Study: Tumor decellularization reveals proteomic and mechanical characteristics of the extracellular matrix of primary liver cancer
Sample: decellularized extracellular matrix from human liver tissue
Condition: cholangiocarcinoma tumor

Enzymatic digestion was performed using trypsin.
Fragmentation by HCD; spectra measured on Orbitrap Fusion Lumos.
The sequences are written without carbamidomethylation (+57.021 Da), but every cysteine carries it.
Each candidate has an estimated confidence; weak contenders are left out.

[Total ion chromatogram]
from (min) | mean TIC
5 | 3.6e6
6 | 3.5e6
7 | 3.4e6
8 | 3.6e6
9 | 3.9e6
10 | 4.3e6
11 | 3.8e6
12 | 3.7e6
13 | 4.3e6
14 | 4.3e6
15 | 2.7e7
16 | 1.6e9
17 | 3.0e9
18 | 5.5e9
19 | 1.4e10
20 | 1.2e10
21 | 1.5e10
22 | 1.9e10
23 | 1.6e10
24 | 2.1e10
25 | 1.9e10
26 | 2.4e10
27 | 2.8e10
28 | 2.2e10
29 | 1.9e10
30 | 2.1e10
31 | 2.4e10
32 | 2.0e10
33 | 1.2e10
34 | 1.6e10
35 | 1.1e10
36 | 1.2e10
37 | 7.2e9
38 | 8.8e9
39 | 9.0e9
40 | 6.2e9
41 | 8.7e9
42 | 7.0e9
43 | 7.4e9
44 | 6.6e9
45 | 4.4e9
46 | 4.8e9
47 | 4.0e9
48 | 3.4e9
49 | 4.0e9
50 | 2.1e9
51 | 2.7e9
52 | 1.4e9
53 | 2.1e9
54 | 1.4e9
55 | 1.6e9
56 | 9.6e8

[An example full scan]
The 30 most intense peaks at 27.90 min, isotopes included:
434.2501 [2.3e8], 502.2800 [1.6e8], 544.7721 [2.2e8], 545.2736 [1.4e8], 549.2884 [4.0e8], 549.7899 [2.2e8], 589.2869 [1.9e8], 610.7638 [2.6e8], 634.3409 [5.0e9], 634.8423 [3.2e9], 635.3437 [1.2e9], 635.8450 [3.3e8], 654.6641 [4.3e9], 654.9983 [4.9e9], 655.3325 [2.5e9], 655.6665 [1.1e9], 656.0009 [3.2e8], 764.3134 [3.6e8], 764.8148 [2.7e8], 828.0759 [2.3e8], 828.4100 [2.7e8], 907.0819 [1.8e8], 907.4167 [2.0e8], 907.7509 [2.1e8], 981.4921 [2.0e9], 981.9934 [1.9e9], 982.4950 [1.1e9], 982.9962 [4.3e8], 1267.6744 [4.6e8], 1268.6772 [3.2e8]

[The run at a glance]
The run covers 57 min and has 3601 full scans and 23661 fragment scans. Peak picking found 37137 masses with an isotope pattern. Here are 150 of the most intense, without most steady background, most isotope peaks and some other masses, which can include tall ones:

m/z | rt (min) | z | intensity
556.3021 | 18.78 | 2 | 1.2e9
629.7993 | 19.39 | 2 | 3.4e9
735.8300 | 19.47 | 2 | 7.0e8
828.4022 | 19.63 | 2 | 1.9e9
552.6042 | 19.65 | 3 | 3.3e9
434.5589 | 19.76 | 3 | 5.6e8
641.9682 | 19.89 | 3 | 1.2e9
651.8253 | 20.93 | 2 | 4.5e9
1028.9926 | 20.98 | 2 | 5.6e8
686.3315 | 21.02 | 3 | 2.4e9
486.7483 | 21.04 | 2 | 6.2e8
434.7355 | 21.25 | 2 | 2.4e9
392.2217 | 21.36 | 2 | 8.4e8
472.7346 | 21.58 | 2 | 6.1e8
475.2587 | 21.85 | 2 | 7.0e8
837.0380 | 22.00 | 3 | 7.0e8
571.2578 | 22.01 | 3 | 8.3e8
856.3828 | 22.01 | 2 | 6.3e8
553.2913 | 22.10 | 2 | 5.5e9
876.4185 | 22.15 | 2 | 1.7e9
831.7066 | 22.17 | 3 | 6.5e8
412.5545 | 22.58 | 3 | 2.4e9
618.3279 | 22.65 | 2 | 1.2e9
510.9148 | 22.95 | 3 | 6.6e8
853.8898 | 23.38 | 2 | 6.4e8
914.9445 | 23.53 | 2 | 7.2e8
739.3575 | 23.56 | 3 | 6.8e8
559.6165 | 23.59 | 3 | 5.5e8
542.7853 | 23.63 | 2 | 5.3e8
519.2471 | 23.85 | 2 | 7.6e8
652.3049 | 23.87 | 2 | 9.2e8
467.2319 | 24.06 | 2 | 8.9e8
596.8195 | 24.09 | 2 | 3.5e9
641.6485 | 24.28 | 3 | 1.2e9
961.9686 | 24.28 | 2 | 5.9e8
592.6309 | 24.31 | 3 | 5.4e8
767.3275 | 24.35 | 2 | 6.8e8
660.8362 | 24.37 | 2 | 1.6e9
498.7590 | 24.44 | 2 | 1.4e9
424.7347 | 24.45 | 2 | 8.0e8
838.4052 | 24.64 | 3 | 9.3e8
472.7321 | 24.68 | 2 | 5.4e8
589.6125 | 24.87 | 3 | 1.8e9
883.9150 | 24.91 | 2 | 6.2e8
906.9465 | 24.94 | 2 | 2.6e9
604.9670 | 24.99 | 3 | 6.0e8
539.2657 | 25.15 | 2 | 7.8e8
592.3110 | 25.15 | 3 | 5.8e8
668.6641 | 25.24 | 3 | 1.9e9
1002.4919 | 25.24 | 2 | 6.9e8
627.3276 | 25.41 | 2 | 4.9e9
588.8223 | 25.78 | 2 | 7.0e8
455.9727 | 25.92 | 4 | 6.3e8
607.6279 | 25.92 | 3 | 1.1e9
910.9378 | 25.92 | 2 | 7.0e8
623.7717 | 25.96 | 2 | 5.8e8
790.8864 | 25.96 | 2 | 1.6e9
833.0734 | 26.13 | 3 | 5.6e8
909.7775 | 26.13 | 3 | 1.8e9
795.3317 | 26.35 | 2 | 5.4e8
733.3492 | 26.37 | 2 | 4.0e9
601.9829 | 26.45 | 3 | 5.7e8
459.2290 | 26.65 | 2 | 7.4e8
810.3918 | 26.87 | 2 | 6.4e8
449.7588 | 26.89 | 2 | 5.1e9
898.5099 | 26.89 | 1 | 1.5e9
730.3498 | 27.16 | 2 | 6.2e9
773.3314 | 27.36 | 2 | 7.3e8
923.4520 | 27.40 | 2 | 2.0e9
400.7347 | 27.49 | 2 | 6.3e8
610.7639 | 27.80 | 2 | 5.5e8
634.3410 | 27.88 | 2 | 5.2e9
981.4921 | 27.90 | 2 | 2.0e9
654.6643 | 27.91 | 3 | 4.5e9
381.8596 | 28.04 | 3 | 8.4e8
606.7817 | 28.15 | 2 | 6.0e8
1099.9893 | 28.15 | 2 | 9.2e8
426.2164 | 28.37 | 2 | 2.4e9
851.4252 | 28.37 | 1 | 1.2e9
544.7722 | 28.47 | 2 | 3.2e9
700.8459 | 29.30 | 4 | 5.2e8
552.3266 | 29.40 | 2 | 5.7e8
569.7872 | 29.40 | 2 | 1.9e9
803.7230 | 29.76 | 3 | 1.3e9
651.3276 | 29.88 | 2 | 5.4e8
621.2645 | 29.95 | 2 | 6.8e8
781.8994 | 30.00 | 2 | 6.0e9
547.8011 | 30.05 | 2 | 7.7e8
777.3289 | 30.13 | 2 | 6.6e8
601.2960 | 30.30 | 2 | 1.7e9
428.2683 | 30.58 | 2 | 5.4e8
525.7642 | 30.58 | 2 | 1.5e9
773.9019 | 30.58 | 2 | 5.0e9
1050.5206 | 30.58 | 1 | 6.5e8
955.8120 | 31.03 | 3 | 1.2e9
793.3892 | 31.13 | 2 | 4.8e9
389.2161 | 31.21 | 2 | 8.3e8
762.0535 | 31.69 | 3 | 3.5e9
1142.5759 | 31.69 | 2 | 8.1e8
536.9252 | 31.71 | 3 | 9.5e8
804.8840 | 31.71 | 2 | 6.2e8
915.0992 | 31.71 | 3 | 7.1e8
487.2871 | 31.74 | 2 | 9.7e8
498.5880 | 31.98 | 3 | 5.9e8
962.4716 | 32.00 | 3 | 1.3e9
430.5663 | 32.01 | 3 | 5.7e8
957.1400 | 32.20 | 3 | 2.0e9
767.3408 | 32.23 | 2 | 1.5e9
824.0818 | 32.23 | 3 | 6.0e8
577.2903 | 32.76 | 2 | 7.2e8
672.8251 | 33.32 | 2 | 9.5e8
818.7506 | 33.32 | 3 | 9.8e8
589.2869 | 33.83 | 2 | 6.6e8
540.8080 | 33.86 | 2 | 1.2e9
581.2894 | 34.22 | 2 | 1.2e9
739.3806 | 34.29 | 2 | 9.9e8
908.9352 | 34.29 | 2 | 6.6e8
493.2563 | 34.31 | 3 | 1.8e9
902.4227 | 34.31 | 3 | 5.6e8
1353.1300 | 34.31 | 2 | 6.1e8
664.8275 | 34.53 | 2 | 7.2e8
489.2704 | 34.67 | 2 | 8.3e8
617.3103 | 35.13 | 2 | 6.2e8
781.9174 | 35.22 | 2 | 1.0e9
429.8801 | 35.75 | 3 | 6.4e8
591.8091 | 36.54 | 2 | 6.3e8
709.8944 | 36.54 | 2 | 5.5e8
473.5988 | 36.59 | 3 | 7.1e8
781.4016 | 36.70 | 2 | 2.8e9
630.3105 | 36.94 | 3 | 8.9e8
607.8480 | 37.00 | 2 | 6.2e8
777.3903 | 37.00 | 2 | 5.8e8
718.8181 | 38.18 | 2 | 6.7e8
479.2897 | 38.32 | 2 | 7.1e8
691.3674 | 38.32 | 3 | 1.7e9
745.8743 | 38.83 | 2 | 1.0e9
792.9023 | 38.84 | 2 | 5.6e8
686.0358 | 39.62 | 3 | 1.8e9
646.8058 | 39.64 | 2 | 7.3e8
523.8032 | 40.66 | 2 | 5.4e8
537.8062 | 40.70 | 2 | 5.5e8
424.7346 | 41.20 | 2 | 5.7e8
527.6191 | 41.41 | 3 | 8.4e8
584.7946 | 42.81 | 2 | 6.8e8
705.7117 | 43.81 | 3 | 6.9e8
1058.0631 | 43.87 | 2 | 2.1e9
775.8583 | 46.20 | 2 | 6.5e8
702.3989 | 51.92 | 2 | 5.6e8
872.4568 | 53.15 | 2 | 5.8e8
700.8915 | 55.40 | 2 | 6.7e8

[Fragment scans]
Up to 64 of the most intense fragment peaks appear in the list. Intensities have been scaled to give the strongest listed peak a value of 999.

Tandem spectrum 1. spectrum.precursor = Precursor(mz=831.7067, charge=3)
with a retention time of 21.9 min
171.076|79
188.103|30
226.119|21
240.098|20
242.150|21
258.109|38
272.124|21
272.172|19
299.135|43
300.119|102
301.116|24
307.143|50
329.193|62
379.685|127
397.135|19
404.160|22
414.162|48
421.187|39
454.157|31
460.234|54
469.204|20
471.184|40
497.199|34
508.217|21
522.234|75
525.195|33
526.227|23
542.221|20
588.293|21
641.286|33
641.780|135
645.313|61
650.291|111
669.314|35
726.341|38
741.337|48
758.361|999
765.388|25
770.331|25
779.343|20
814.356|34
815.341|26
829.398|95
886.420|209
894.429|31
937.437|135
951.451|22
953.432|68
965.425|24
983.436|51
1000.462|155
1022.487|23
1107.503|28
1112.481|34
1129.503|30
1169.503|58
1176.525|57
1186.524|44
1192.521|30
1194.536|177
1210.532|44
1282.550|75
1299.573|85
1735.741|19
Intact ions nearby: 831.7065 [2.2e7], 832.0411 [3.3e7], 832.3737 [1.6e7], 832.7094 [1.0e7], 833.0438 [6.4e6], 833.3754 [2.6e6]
Possible identities:
1. GDAGPAGPKGEP(ox)GSP(ox)GENGAP(ox)GQMGPR - low, 60%
Source protein: Collagen alpha-1(I) chain (COL1A1, P02452), if the peptide is right
Identified fragments:
171.076|79 <internal P(ox)G>
188.103|30 <none>
226.119|21 <internal AGP>
240.098|20 <internal P(ox)GS-18>
242.150|21 <none>
258.109|38 <internal P(ox)GS>
272.124|21 <none>
272.172|19 <y2>
299.135|43 <internal P(ox)GQ>
300.119|102 <internal GEP(ox)>
301.116|24 <b4>
307.143|50 <none>
329.193|62 <y3>
379.685|127 <y7^2>
397.135|19 <none>
404.160|22 <none>
414.162|48 <internal P(ox)GEN>
421.187|39 <none>
454.157|31 <none>
460.234|54 <y4>
469.204|20 <b6>
471.184|40 <internal P(ox)GENG>
497.199|34 <none>
508.217|21 <b7-18>
522.234|75 <none>
525.195|33 <none>
526.227|23 <b7>
542.221|20 <internal P(ox)GENGA>
588.293|21 <y5>
641.286|33 <y13-18^2>
641.780|135 <y13-17^2>
645.313|61 <y6>
650.291|111 <y13^2>
669.314|35 <none>
726.341|38 <none>
741.337|48 <y7-17>
758.361|999 <y7>
765.388|25 <none>
770.331|25 <y16-17^2>
779.343|20 <none>
814.356|34 <none>
815.341|26 <none>
829.398|95 <y8>
886.420|209 <y9>
894.429|31 <none>
937.437|135 <b11>
951.451|22 <none>
953.432|68 <none>
965.425|24 <none>
983.436|51 <y10-17>
1000.462|155 <y10>
1022.487|23 <none>
1107.503|28 <b13>
1112.481|34 <y11-17>
1129.503|30 <y11>
1169.503|58 <y12-17>
1176.525|57 <b14-18>
1186.524|44 <y12>
1192.521|30 <none>
1194.536|177 <b14>
1210.532|44 <none>
1282.550|75 <y13-17>
1299.573|85 <y13>
1735.741|19 <b20>

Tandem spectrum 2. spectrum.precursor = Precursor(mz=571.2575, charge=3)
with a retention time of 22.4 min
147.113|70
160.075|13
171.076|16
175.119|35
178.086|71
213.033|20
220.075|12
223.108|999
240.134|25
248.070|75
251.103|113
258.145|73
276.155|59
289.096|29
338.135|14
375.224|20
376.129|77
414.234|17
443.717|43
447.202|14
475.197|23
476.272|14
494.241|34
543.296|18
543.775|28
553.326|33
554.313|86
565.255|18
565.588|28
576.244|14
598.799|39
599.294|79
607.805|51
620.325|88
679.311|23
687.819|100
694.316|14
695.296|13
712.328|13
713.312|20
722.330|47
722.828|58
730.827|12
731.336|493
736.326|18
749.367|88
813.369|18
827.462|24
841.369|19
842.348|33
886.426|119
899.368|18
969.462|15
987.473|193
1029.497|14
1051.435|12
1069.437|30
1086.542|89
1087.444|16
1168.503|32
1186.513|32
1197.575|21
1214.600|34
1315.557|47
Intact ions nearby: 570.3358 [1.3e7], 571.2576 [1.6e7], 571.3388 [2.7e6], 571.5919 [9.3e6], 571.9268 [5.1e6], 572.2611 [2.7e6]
Possible identities:
1. SYSCQVTHEGSTVEK - very high, 99%
Source protein: Immunoglobulin lambda constant 2 (IGLC2, P0DOY2) (or a close relative)
Identified fragments:
147.113|70 <y1>
160.075|13 <none>
171.076|16 <none>
175.119|35 <none>
178.086|71 <none>
213.033|20 <none>
220.075|12 <internal SC-28>
223.108|999 <a2>
240.134|25 <none>
248.070|75 <internal SC>
251.103|113 <b2>
258.145|73 <y2-18>
276.155|59 <y2>
289.096|29 <internal CQ>
338.135|14 <b3>
375.224|20 <y3>
376.129|77 <internal SCQ>
414.234|17 <none>
443.717|43 <y8^2>
447.202|14 <none>
475.197|23 <internal SCQV>
476.272|14 <y4>
494.241|34 <y9^2>
543.296|18 <none>
543.775|28 <y10^2>
553.326|33 <none>
554.313|86 <none>
565.255|18 <precursor-18^3>
565.588|28 <precursor-18^3 13C>
576.244|14 <none>
598.799|39 <y11-18^2>
599.294|79 <y11-17^2>
607.805|51 <y11^2>
620.325|88 <y6>
679.311|23 <y12-17^2>
687.819|100 <y12^2>
694.316|14 <none>
695.296|13 <none>
712.328|13 <none>
713.312|20 <none>
722.330|47 <y13-18^2>
722.828|58 <y13-17^2>
730.827|12 <none>
731.336|493 <y13^2>
736.326|18 <none>
749.367|88 <y7>
813.369|18 <none>
827.462|24 <none>
841.369|19 <none>
842.348|33 <none>
886.426|119 <y8>
899.368|18 <none>
969.462|15 <y9-18>
987.473|193 <y9>
1029.497|14 <none>
1051.435|12 <none>
1069.437|30 <none>
1086.542|89 <y10>
1087.444|16 <none>
1168.503|32 <none>
1186.513|32 <none>
1197.575|21 <y11-17>
1214.600|34 <y11>
1315.557|47 <none>

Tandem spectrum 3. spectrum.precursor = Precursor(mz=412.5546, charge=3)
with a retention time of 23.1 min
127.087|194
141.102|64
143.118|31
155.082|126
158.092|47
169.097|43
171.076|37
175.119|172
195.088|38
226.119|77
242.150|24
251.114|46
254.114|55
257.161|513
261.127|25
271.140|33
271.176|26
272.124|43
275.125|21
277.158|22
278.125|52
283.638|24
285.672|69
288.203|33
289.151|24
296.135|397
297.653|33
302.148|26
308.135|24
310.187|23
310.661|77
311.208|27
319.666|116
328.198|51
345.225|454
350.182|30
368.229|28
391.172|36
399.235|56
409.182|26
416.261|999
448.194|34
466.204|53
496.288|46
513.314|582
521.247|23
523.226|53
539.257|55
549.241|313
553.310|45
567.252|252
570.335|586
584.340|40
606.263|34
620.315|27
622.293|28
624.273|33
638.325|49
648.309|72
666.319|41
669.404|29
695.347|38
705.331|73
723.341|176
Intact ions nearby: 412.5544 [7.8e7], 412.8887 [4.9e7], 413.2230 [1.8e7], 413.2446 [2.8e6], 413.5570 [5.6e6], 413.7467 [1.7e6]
Possible identities:
1. TGHP(ox)GTVGPAGIR - high, 90%
Source protein: Collagen alpha-2(I) chain (COL1A2, P08123)
Identified fragments:
127.087|194 <internal GP-28>
141.102|64 <internal PA-28>
143.118|31 <none>
155.082|126 <internal GP>
158.092|47 <y1-17>
169.097|43 <internal PA>
171.076|37 <internal P(ox)G>
175.119|172 <y1>
195.088|38 <internal GH>
226.119|77 <internal GPA>
242.150|24 <internal AGI>
251.114|46 <internal HP(ox)>
254.114|55 <internal P(ox)GT-18>
257.161|513 <y5^2>
261.127|25 <none>
271.140|33 <none>
271.176|26 <y2-17>
272.124|43 <internal P(ox)GT>
275.125|21 <b6-18^2>
277.158|22 <y6-17^2>
278.125|52 <b3-18>
283.638|24 <none>
285.672|69 <y6^2>
288.203|33 <y2>
289.151|24 <none>
296.135|397 <b3>
297.653|33 <none>
302.148|26 <none>
308.135|24 <internal GHP(ox)>
310.187|23 <none>
310.661|77 <none>
311.208|27 <none>
319.666|116 <none>
328.198|51 <y3-17>
345.225|454 <y3>
350.182|30 <none>
368.229|28 <none>
391.172|36 <b4-18>
399.235|56 <y4-17>
409.182|26 <b4>
416.261|999 <y4>
448.194|34 <b5-18>
466.204|53 <b5>
496.288|46 <y5-17>
513.314|582 <y5>
521.247|23 <none>
523.226|53 <none>
539.257|55 <a6>
549.241|313 <b6-18>
553.310|45 <y6-17>
567.252|252 <b6>
570.335|586 <y6>
584.340|40 <none>
606.263|34 <none>
620.315|27 <none>
622.293|28 <none>
624.273|33 <none>
638.325|49 <a7>
648.309|72 <b7-18>
666.319|41 <b7>
669.404|29 <y7>
695.347|38 <a8>
705.331|73 <b8-18>
723.341|176 <b8>

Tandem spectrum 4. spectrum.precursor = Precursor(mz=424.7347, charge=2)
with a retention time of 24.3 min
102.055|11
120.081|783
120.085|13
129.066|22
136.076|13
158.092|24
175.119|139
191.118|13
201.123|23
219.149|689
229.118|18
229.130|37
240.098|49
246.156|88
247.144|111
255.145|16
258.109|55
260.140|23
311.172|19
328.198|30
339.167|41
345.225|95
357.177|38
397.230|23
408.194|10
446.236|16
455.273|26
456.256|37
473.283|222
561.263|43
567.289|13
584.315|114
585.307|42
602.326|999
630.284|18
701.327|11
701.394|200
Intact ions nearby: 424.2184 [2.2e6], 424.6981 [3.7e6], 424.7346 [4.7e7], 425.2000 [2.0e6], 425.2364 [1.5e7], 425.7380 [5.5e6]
Possible identities:
1. FVEQVAR - very high, 99%
Source protein: Collagen alpha-2(VI) chain (COL6A2, P12110)
Identified fragments:
102.055|11 <immonium E>
120.081|783 <immonium F>
120.085|13 <none>
129.066|22 <none>
136.076|13 <none>
158.092|24 <y1-17>
175.119|139 <y1>
191.118|13 <none>
201.123|23 <internal VE-28>
219.149|689 <a2>
229.118|18 <internal VE>
229.130|37 <none>
240.098|49 <internal EQ-18>
246.156|88 <y2>
247.144|111 <b2>
255.145|16 <none>
258.109|55 <internal EQ>
260.140|23 <none>
311.172|19 <none>
328.198|30 <y3-17>
339.167|41 <internal VEQ-18>
345.225|95 <y3>
357.177|38 <internal VEQ>
397.230|23 <none>
408.194|10 <none>
446.236|16 <none>
455.273|26 <y4-18>
456.256|37 <y4-17>
473.283|222 <y4>
561.263|43 <none>
567.289|13 <none>
584.315|114 <y5-18>
585.307|42 <b5-18>
602.326|999 <y5>
630.284|18 <none>
701.327|11 <none>
701.394|200 <y6>

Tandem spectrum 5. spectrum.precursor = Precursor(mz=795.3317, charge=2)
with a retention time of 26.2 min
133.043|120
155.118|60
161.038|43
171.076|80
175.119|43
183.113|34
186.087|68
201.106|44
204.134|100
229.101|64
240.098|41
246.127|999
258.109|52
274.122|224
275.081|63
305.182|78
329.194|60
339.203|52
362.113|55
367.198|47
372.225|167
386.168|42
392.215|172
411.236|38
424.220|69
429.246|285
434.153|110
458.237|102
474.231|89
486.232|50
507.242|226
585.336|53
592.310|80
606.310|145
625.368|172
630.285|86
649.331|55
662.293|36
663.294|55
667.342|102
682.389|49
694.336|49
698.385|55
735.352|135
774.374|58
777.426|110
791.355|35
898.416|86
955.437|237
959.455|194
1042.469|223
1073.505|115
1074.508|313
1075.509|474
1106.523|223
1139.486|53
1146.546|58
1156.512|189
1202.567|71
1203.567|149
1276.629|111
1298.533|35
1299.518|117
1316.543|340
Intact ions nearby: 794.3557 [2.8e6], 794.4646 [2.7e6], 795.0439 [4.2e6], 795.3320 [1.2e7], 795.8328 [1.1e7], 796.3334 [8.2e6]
Possible identities:
1. CICNSGYEVDSTGK - very high, 99%
Source protein: Fibrillin-1 (FBN1, P35555)
Identified fragments:
133.043|120 <a1>
155.118|60 <none>
161.038|43 <none>
171.076|80 <none>
175.119|43 <none>
183.113|34 <none>
186.087|68 <none>
201.106|44 <none>
204.134|100 <y2>
229.101|64 <none>
240.098|41 <none>
246.127|999 <a2>
258.109|52 <none>
274.122|224 <b2>
275.081|63 <internal CN>
305.182|78 <y3>
329.194|60 <none>
339.203|52 <none>
362.113|55 <internal CNS>
367.198|47 <none>
372.225|167 <none>
386.168|42 <none>
392.215|172 <y4>
411.236|38 <none>
424.220|69 <none>
429.246|285 <none>
434.153|110 <b3>
458.237|102 <none>
474.231|89 <none>
486.232|50 <none>
507.242|226 <y5>
585.336|53 <none>
592.310|80 <none>
606.310|145 <y6>
625.368|172 <none>
630.285|86 <none>
649.331|55 <none>
662.293|36 <none>
663.294|55 <none>
667.342|102 <none>
682.389|49 <none>
694.336|49 <none>
698.385|55 <none>
735.352|135 <y7>
774.374|58 <none>
777.426|110 <none>
791.355|35 <none>
898.416|86 <y8>
955.437|237 <y9>
959.455|194 <none>
1042.469|223 <y10>
1073.505|115 <none>
1074.508|313 <none>
1075.509|474 <none>
1106.523|223 <none>
1139.486|53 <y11-17>
1146.546|58 <none>
1156.512|189 <y11>
1202.567|71 <none>
1203.567|149 <none>
1276.629|111 <none>
1298.533|35 <y12-18>
1299.518|117 <y12-17>
1316.543|340 <y12>

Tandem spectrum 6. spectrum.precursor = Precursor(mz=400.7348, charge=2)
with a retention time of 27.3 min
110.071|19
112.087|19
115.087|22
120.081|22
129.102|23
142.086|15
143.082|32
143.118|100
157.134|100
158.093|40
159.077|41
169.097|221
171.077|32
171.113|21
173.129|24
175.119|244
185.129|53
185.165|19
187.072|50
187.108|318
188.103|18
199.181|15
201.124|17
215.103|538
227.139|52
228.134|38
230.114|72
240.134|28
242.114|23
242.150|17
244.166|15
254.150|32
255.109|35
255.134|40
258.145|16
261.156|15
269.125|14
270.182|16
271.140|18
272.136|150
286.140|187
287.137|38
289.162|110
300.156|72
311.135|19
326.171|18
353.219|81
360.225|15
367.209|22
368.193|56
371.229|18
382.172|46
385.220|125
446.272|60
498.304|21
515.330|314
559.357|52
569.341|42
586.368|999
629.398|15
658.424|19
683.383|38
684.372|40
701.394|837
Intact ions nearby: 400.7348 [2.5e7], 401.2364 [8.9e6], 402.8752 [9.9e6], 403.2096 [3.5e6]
Possible identities:
1. VDAILNR - very high, 98%
Source protein: Collagen alpha-3(VI) chain (COL6A3, P12111)
Identified fragments:
110.071|19 <none>
112.087|19 <immonium R-17>
115.087|22 <none>
120.081|22 <none>
129.102|23 <none>
142.086|15 <none>
143.082|32 <none>
143.118|100 <none>
157.134|100 <internal AI-28>
158.093|40 <y1-17>
159.077|41 <internal DA-28>
169.097|221 <none>
171.077|32 <none>
171.113|21 <none>
173.129|24 <none>
175.119|244 <y1>
185.129|53 <internal AI>
185.165|19 <none>
187.072|50 <internal DA>
187.108|318 <a2>
188.103|18 <none>
199.181|15 <none>
201.124|17 <none>
215.103|538 <b2>
227.139|52 <none>
228.134|38 <internal LN>
230.114|72 <none>
240.134|28 <none>
242.114|23 <none>
242.150|17 <none>
244.166|15 <none>
254.150|32 <none>
255.109|35 <none>
255.134|40 <none>
258.145|16 <a3>
261.156|15 <none>
269.125|14 <none>
270.182|16 <none>
271.140|18 <none>
272.136|150 <y2-17>
286.140|187 <b3>
287.137|38 <none>
289.162|110 <y2>
300.156|72 <internal DAI>
311.135|19 <none>
326.171|18 <none>
353.219|81 <none>
360.225|15 <none>
367.209|22 <none>
368.193|56 <none>
371.229|18 <none>
382.172|46 <none>
385.220|125 <y3-17>
446.272|60 <none>
498.304|21 <y4-17>
515.330|314 <y4>
559.357|52 <none>
569.341|42 <y5-17>
586.368|999 <y5>
629.398|15 <none>
658.424|19 <none>
683.383|38 <y6-18>
684.372|40 <y6-17>
701.394|837 <y6>

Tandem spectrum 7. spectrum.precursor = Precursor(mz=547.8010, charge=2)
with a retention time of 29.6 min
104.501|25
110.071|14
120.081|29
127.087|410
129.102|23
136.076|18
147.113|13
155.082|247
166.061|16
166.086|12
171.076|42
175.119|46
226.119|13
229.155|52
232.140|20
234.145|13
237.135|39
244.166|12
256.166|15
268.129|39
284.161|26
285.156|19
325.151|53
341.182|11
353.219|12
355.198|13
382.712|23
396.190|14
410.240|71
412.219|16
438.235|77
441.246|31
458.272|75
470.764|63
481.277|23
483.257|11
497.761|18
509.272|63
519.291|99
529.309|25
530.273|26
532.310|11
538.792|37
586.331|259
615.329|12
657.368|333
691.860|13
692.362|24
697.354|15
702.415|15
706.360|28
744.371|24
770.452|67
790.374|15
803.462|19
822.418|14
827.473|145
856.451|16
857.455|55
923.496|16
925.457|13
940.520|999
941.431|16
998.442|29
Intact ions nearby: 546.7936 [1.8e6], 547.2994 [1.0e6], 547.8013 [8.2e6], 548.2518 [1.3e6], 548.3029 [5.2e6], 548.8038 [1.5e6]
Possible identities:
1. GPP(ox)GLAGAP(ox)GLR - moderate, 75%
Source protein: Collagen alpha-1(III) chain (COL3A1, P02461), if the peptide is right
Identified fragments:
104.501|25 <none>
110.071|14 <none>
120.081|29 <none>
127.087|410 <a2>
129.102|23 <none>
136.076|18 <none>
147.113|13 <none>
155.082|247 <b2>
166.061|16 <none>
166.086|12 <none>
171.076|42 <internal P(ox)G>
175.119|46 <y1>
226.119|13 <none>
229.155|52 <none>
232.140|20 <none>
234.145|13 <none>
237.135|39 <none>
244.166|12 <none>
256.166|15 <none>
268.129|39 <b3>
284.161|26 <internal P(ox)GL>
285.156|19 <y6-17^2>
325.151|53 <b4>
341.182|11 <none>
353.219|12 <none>
355.198|13 <internal P(ox)GLA>
382.712|23 <none>
396.190|14 <none>
410.240|71 <a5>
412.219|16 <internal P(ox)GLAG>
438.235|77 <b5>
441.246|31 <y4-17>
458.272|75 <y4>
470.764|63 <y10^2>
481.277|23 <a6>
483.257|11 <internal P(ox)GLAGA>
497.761|18 <none>
509.272|63 <b6>
519.291|99 <y11^2>
529.309|25 <y5>
530.273|26 <none>
532.310|11 <none>
538.792|37 <precursor-18^2>
586.331|259 <y6>
615.329|12 <none>
657.368|333 <y7>
691.860|13 <none>
692.362|24 <none>
697.354|15 <none>
702.415|15 <none>
706.360|28 <none>
744.371|24 <none>
770.452|67 <y8>
790.374|15 <none>
803.462|19 <none>
822.418|14 <none>
827.473|145 <y9>
856.451|16 <none>
857.455|55 <none>
923.496|16 <y10-17>
925.457|13 <none>
940.520|999 <y10>
941.431|16 <none>
998.442|29 <none>

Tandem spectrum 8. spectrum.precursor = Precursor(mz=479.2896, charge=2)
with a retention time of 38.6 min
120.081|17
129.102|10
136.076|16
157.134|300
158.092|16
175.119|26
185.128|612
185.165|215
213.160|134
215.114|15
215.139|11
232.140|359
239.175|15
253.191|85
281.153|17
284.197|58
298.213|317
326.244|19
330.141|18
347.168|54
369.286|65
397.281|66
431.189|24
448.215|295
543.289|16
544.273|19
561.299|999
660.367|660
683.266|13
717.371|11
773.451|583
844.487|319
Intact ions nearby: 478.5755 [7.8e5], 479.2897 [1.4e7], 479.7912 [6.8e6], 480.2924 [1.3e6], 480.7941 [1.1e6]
Possible identities:
1. IALVITDGR - very high, 99%
Source protein: Collagen alpha-1(VI) chain (COL6A1, P12109)
Identified fragments:
120.081|17 <none>
129.102|10 <none>
136.076|16 <none>
157.134|300 <a2>
158.092|16 <y1-17>
175.119|26 <y1>
185.128|612 <b2>
185.165|215 <internal LV-28>
213.160|134 <internal LV>
215.114|15 <y2-17>
215.139|11 <internal IT>
232.140|359 <y2>
239.175|15 <none>
253.191|85 <none>
281.153|17 <y5^2>
284.197|58 <internal ALV>
298.213|317 <b3>
326.244|19 <internal LVI>
330.141|18 <y3-17>
347.168|54 <y3>
369.286|65 <a4>
397.281|66 <b4>
431.189|24 <y4-17>
448.215|295 <y4>
543.289|16 <y5-18>
544.273|19 <y5-17>
561.299|999 <y5>
660.367|660 <y6>
683.266|13 <none>
717.371|11 <none>
773.451|583 <y7>
844.487|319 <y8>

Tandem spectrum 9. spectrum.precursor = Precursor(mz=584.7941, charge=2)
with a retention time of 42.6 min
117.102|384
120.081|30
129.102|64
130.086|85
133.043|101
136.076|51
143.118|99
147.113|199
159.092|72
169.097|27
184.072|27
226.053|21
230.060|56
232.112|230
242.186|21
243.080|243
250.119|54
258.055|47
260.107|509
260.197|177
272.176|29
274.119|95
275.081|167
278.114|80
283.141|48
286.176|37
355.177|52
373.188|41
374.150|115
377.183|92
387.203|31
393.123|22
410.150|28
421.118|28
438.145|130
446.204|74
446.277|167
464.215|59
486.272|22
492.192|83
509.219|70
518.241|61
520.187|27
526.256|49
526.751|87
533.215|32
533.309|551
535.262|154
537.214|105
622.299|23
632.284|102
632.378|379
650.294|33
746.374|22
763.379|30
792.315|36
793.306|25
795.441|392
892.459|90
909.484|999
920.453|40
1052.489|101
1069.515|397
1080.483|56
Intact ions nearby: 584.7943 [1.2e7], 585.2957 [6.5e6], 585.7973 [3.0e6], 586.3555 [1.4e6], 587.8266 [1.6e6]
Possible identities:
1. VCNYVSWIK - very high, 99%
Source protein: Serine protease 1 (PRSS1, P00760, Bos taurus), a common contaminant
Identified fragments:
117.102|384 <none>
120.081|30 <none>
129.102|64 <y1-18>
130.086|85 <y1-17>
133.043|101 <immonium C(cam)>
136.076|51 <immonium Y>
143.118|99 <none>
147.113|199 <y1>
159.092|72 <immonium W>
169.097|27 <none>
184.072|27 <none>
226.053|21 <none>
230.060|56 <none>
232.112|230 <a2>
242.186|21 <y2-18>
243.080|243 <none>
250.119|54 <internal NY-28>
258.055|47 <none>
260.107|509 <b2>
260.197|177 <y2>
272.176|29 <none>
274.119|95 <internal SW>
275.081|167 <internal CN>
278.114|80 <internal NY>
283.141|48 <none>
286.176|37 <none>
355.177|52 <internal VSW-18>
373.188|41 <internal VSW>
374.150|115 <b3>
377.183|92 <internal NYV>
387.203|31 <internal SWI>
393.123|22 <none>
410.150|28 <none>
421.118|28 <none>
438.145|130 <internal CNY>
446.204|74 <none>
446.277|167 <y3>
464.215|59 <internal NYVS>
486.272|22 <internal VSWI>
492.192|83 <none>
509.219|70 <a4>
518.241|61 <none>
520.187|27 <b4-17>
526.256|49 <y8-18^2>
526.751|87 <y8-17^2>
533.215|32 <none>
533.309|551 <y4>
535.262|154 <y8^2>
537.214|105 <b4>
622.299|23 <none>
632.284|102 <none>
632.378|379 <y5>
650.294|33 <none>
746.374|22 <none>
763.379|30 <none>
792.315|36 <none>
793.306|25 <none>
795.441|392 <y6>
892.459|90 <y7-17>
909.484|999 <y7>
920.453|40 <none>
1052.489|101 <y8-17>
1069.515|397 <y8>
1080.483|56 <none>

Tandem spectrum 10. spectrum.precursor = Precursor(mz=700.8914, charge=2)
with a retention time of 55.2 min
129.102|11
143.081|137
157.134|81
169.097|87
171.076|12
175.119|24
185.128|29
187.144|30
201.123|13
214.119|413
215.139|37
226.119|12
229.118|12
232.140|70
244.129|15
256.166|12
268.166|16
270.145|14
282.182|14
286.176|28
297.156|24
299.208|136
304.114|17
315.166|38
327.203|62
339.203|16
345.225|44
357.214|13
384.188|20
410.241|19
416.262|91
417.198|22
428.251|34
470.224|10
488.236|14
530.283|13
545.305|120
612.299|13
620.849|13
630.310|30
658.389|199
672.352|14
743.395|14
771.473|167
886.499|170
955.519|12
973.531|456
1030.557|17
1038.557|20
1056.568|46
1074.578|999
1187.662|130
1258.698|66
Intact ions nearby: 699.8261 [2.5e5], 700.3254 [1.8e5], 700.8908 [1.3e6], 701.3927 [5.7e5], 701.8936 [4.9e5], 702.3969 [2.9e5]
Possible identities:
1. AAAITSDILEALGR - very high, 99%
Source protein: Periostin (POSTN, Q15063)
Identified fragments:
129.102|11 <none>
143.081|137 <b2>
157.134|81 <internal AI-28>
169.097|87 <none>
171.076|12 <none>
175.119|24 <y1>
185.128|29 <internal AI>
187.144|30 <internal IT-28>
201.123|13 <internal DI-28>
214.119|413 <b3>
215.139|37 <internal IT>
226.119|12 <none>
229.118|12 <internal DI>
232.140|70 <y2>
244.129|15 <none>
256.166|12 <internal AAI>
268.166|16 <internal AIT-18>
270.145|14 <none>
282.182|14 <none>
286.176|28 <internal AIT>
297.156|24 <none>
299.208|136 <a4>
304.114|17 <internal TSD>
315.166|38 <none>
327.203|62 <b4>
339.203|16 <none>
345.225|44 <y3>
357.214|13 <internal AAIT>
384.188|20 <none>
410.241|19 <b5-18>
416.262|91 <y4>
417.198|22 <internal ITSD>
428.251|34 <b5>
470.224|10 <none>
488.236|14 <none>
530.283|13 <none>
545.305|120 <y5>
612.299|13 <b7-18>
620.849|13 <y12-18^2>
630.310|30 <b7>
658.389|199 <y6>
672.352|14 <none>
743.395|14 <b8>
771.473|167 <y7>
886.499|170 <y8>
955.519|12 <y9-18>
973.531|456 <y9>
1030.557|17 <none>
1038.557|20 <b11-18>
1056.568|46 <none>
1074.578|999 <y10>
1187.662|130 <y11>
1258.698|66 <y12>

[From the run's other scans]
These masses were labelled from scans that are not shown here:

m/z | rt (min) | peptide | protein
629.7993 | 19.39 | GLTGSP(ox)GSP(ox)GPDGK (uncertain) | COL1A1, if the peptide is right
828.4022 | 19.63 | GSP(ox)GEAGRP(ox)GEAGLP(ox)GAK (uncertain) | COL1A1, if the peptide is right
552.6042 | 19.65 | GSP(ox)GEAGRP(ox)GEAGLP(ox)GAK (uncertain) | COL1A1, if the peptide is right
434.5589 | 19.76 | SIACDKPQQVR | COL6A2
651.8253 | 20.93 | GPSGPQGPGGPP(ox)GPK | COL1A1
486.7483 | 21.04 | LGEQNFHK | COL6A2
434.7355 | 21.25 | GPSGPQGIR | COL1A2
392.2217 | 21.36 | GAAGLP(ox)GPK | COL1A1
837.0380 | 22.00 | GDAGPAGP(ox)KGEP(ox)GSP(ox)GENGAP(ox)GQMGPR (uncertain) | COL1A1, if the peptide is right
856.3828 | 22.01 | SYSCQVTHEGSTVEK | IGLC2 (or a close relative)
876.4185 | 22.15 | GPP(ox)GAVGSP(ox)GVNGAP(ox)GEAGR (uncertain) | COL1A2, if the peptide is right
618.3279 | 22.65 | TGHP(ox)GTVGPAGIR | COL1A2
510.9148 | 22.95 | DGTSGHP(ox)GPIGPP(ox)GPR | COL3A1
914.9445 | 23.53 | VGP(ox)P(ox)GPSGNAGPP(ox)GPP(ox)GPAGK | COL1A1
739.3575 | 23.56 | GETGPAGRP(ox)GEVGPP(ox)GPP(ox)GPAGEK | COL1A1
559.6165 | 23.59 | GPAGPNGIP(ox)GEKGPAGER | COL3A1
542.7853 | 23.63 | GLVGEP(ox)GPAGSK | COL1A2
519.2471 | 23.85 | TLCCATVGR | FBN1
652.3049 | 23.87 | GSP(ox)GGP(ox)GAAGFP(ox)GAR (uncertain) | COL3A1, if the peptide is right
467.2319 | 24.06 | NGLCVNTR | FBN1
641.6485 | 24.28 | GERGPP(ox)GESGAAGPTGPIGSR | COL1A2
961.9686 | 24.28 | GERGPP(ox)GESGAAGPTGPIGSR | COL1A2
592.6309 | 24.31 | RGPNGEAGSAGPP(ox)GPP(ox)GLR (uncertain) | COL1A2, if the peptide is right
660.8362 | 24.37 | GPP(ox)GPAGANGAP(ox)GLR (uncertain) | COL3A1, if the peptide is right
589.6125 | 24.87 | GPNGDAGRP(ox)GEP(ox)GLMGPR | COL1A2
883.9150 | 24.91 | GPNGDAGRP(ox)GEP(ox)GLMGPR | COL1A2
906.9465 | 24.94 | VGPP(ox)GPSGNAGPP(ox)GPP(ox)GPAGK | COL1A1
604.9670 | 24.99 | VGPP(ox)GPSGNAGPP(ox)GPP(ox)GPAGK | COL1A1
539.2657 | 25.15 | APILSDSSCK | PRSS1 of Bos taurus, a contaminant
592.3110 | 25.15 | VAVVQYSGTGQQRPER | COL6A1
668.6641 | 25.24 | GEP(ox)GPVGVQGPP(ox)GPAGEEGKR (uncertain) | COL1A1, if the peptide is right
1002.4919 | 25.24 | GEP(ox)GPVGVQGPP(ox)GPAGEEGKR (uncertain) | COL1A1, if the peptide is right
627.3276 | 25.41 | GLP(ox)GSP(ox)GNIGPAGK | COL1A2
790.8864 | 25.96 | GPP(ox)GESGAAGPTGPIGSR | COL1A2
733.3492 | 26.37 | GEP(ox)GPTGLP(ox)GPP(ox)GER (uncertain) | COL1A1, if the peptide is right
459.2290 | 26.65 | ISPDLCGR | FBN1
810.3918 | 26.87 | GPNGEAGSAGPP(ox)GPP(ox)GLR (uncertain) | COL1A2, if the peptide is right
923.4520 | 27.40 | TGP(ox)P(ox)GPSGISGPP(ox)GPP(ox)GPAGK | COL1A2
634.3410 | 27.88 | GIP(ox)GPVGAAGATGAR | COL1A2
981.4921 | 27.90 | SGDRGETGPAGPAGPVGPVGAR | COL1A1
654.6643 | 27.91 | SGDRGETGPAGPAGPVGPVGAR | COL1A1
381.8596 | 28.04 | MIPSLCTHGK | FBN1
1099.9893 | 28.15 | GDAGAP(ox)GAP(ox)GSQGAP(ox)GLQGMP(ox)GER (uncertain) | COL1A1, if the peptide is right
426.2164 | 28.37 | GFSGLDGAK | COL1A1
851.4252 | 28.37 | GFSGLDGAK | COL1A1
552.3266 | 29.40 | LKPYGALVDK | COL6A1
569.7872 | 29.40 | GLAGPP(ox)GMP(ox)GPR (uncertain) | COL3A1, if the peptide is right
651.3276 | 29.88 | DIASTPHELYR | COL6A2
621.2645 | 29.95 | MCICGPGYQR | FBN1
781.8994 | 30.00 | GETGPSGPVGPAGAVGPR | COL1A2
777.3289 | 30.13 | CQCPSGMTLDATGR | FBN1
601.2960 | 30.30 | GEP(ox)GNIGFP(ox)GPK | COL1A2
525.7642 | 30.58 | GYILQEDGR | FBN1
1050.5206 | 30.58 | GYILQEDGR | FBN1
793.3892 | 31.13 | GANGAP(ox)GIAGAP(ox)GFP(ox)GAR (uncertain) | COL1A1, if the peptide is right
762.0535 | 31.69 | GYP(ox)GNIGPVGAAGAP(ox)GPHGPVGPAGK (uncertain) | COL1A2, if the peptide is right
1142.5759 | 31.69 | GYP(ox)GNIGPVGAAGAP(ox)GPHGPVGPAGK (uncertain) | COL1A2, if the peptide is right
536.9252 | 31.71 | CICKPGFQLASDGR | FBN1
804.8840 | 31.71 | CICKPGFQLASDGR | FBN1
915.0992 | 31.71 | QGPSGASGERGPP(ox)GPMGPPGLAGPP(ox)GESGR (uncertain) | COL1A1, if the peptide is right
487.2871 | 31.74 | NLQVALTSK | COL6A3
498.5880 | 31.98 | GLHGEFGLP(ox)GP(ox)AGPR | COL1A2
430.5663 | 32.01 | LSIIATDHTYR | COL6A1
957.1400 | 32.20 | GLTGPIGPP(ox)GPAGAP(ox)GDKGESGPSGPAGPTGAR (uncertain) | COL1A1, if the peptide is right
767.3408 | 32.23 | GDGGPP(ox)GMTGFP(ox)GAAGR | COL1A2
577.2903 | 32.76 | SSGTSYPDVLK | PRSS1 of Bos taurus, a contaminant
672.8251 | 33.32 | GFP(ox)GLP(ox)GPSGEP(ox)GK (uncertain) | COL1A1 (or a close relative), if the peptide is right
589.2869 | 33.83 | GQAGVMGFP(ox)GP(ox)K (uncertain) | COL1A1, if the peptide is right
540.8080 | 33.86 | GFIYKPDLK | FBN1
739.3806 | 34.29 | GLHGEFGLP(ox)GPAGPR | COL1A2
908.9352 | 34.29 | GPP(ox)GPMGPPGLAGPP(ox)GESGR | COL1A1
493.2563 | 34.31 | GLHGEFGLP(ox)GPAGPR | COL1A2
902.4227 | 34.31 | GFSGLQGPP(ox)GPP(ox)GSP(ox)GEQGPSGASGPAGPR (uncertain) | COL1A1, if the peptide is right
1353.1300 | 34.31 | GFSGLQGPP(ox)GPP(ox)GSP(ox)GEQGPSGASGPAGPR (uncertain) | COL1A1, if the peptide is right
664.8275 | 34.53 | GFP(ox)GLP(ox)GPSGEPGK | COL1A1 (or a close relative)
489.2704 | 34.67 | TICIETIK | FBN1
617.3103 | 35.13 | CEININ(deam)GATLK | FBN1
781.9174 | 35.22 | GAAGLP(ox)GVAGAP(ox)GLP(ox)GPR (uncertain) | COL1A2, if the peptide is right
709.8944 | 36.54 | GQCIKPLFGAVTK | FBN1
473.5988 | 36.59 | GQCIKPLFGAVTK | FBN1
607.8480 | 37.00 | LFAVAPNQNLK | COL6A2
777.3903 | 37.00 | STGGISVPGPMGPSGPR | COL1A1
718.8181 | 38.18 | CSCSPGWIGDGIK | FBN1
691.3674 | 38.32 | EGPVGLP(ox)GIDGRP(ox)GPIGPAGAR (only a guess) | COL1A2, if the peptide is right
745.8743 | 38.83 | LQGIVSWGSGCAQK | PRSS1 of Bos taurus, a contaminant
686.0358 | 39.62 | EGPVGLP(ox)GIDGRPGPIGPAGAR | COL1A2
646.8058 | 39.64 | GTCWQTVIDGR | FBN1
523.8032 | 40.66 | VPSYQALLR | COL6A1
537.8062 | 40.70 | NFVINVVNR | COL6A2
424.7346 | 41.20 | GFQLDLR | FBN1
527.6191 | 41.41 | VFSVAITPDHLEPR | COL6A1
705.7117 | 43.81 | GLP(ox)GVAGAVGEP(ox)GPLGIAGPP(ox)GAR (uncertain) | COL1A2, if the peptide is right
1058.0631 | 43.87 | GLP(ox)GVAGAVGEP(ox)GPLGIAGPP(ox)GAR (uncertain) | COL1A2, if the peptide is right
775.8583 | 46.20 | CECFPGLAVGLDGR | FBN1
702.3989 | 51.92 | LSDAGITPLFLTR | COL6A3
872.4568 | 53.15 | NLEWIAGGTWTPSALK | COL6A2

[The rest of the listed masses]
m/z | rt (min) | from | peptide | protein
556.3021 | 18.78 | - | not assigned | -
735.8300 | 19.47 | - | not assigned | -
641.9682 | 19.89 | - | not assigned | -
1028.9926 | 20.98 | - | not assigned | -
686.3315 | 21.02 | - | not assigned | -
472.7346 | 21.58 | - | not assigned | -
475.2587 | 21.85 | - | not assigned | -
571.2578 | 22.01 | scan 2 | SYSCQVTHEGSTVEK | IGLC2 (or a close relative)
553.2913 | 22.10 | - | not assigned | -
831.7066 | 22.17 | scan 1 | GDAGPAGPKGEP(ox)GSP(ox)GENGAP(ox)GQMGPR (uncertain) | COL1A1, if the peptide is right
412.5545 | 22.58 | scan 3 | TGHP(ox)GTVGPAGIR | COL1A2
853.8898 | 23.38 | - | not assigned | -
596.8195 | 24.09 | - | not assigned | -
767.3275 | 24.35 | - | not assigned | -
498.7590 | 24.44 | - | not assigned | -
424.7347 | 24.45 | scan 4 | FVEQVAR | COL6A2
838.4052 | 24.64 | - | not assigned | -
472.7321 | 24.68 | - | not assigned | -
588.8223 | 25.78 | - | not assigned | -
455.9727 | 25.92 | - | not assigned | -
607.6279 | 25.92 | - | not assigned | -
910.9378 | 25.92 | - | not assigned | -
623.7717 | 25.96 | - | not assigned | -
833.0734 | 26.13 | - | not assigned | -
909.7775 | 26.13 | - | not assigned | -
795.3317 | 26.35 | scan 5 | CICNSGYEVDSTGK | FBN1
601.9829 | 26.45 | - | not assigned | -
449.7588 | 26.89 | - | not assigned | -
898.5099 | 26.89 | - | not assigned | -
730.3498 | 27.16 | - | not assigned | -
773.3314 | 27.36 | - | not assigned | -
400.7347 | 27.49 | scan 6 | VDAILNR | COL6A3
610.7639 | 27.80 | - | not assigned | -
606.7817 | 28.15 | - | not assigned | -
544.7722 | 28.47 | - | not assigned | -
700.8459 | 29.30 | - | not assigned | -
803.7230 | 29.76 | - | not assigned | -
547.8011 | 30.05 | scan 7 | GPP(ox)GLAGAP(ox)GLR (uncertain) | COL3A1, if the peptide is right
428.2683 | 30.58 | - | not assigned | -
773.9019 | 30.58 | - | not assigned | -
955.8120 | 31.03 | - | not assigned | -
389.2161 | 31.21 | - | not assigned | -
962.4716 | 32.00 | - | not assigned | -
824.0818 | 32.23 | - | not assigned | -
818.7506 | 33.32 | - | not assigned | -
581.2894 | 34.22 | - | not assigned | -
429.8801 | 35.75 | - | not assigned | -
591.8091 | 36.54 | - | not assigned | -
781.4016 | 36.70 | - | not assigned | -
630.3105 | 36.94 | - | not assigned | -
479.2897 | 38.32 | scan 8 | IALVITDGR | COL6A1
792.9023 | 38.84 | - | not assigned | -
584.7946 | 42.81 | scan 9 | VCNYVSWIK | PRSS1 of Bos taurus, a contaminant
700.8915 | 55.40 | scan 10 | AAAITSDILEALGR | POSTN

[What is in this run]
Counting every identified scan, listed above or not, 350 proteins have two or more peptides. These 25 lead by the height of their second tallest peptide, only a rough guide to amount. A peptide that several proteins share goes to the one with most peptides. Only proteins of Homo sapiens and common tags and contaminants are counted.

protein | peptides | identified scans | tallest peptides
Collagen alpha-2(I) chain (COL1A2, P08123) | 74 | 238 | 6.0e9 5.2e9 4.9e9
Collagen alpha-1(I) chain (COL1A1, P02452) | 75 | 313 | 4.8e9 4.5e9 4.5e9
Collagen alpha-1(III) chain (COL3A1, P02461) | 66 | 207 | 1.9e9 1.6e9 9.2e8
Fibrillin-1 (FBN1, P35555) | 256 | 573 | 1.5e9 1.2e9 9.5e8
Serine protease 1 (PRSS1, P00760, Bos taurus), a common contaminant | 38 | 87 | 1.0e9 8.0e8 7.8e8
Collagen alpha-1(VI) chain (COL6A1, P12109) | 132 | 272 | 8.4e8 7.1e8 5.8e8
Collagen alpha-3(VI) chain (COL6A3, P12111) | 272 | 456 | 9.7e8 6.3e8 5.8e8
Collagen alpha-2(VI) chain (COL6A2, P12110) | 100 | 208 | 8.0e8 6.2e8 6.2e8
Periostin (POSTN, Q15063) | 86 | 174 | 6.7e8 4.4e8 3.7e8
Immunoglobulin kappa light chain (P0DOX7) | 32 | 57 | 3.0e8 2.7e8 1.4e8
Collagen alpha-2(V) chain (COL5A2, P05997) | 30 | 52 | 2.8e8 2.3e8 1.9e8
Immunoglobulin lambda constant 2 (IGLC2, P0DOY2) (or a close relative) | 21 | 39 | 8.3e8 2.3e8 2.0e8
Collagen alpha-1(V) chain (COL5A1, P20908) | 24 | 47 | 3.3e8 1.5e8 1.0e8
Histone H2A type 1-D (H2AC7, P20671) (or a close relative) | 8 | 10 | 1.8e8 1.5e8 2.9e7
Histone H3.3 (H3-3A, P84243) (or a close relative) | 7 | 8 | 1.6e8 1.4e8 1.9e7
Fibronectin (FN1, P02751) | 148 | 222 | 1.7e8 1.3e8 1.1e8
Immunoglobulin gamma-1 heavy chain (P0DOX5) | 29 | 53 | 1.3e8 1.3e8 1.1e8
Clusterin (CLU, P10909) | 23 | 37 | 1.2e8 1.1e8 7.6e7
EGF-containing fibulin-like extracellular matrix protein 1 (EFEMP1, Q12805) | 25 | 33 | 1.2e8 1.1e8 8.9e7
Collagen alpha-2(IV) chain (COL4A2, P08572) | 19 | 30 | 1.2e8 1.1e8 9.0e7
EMILIN-1 (EMILIN1, Q9Y6C2) | 45 | 65 | 1.1e8 1.0e8 6.9e7
Actin, cytoplasmic 2 (ACTG1, P63261) (or a close relative) | 29 | 43 | 1.2e8 1.0e8 5.9e7
Collagen alpha-1(IV) chain (COL4A1, P02462) | 15 | 22 | 1.4e8 1.0e8 8.6e7
Transforming growth factor-beta-induced protein ig-h3 (TGFBI, Q15582) | 45 | 71 | 1.2e8 9.7e7 7.5e7
Latent-transforming growth factor beta-binding protein 1 (LTBP1, Q14766) | 42 | 64 | 8.8e7 8.8e7 8.2e7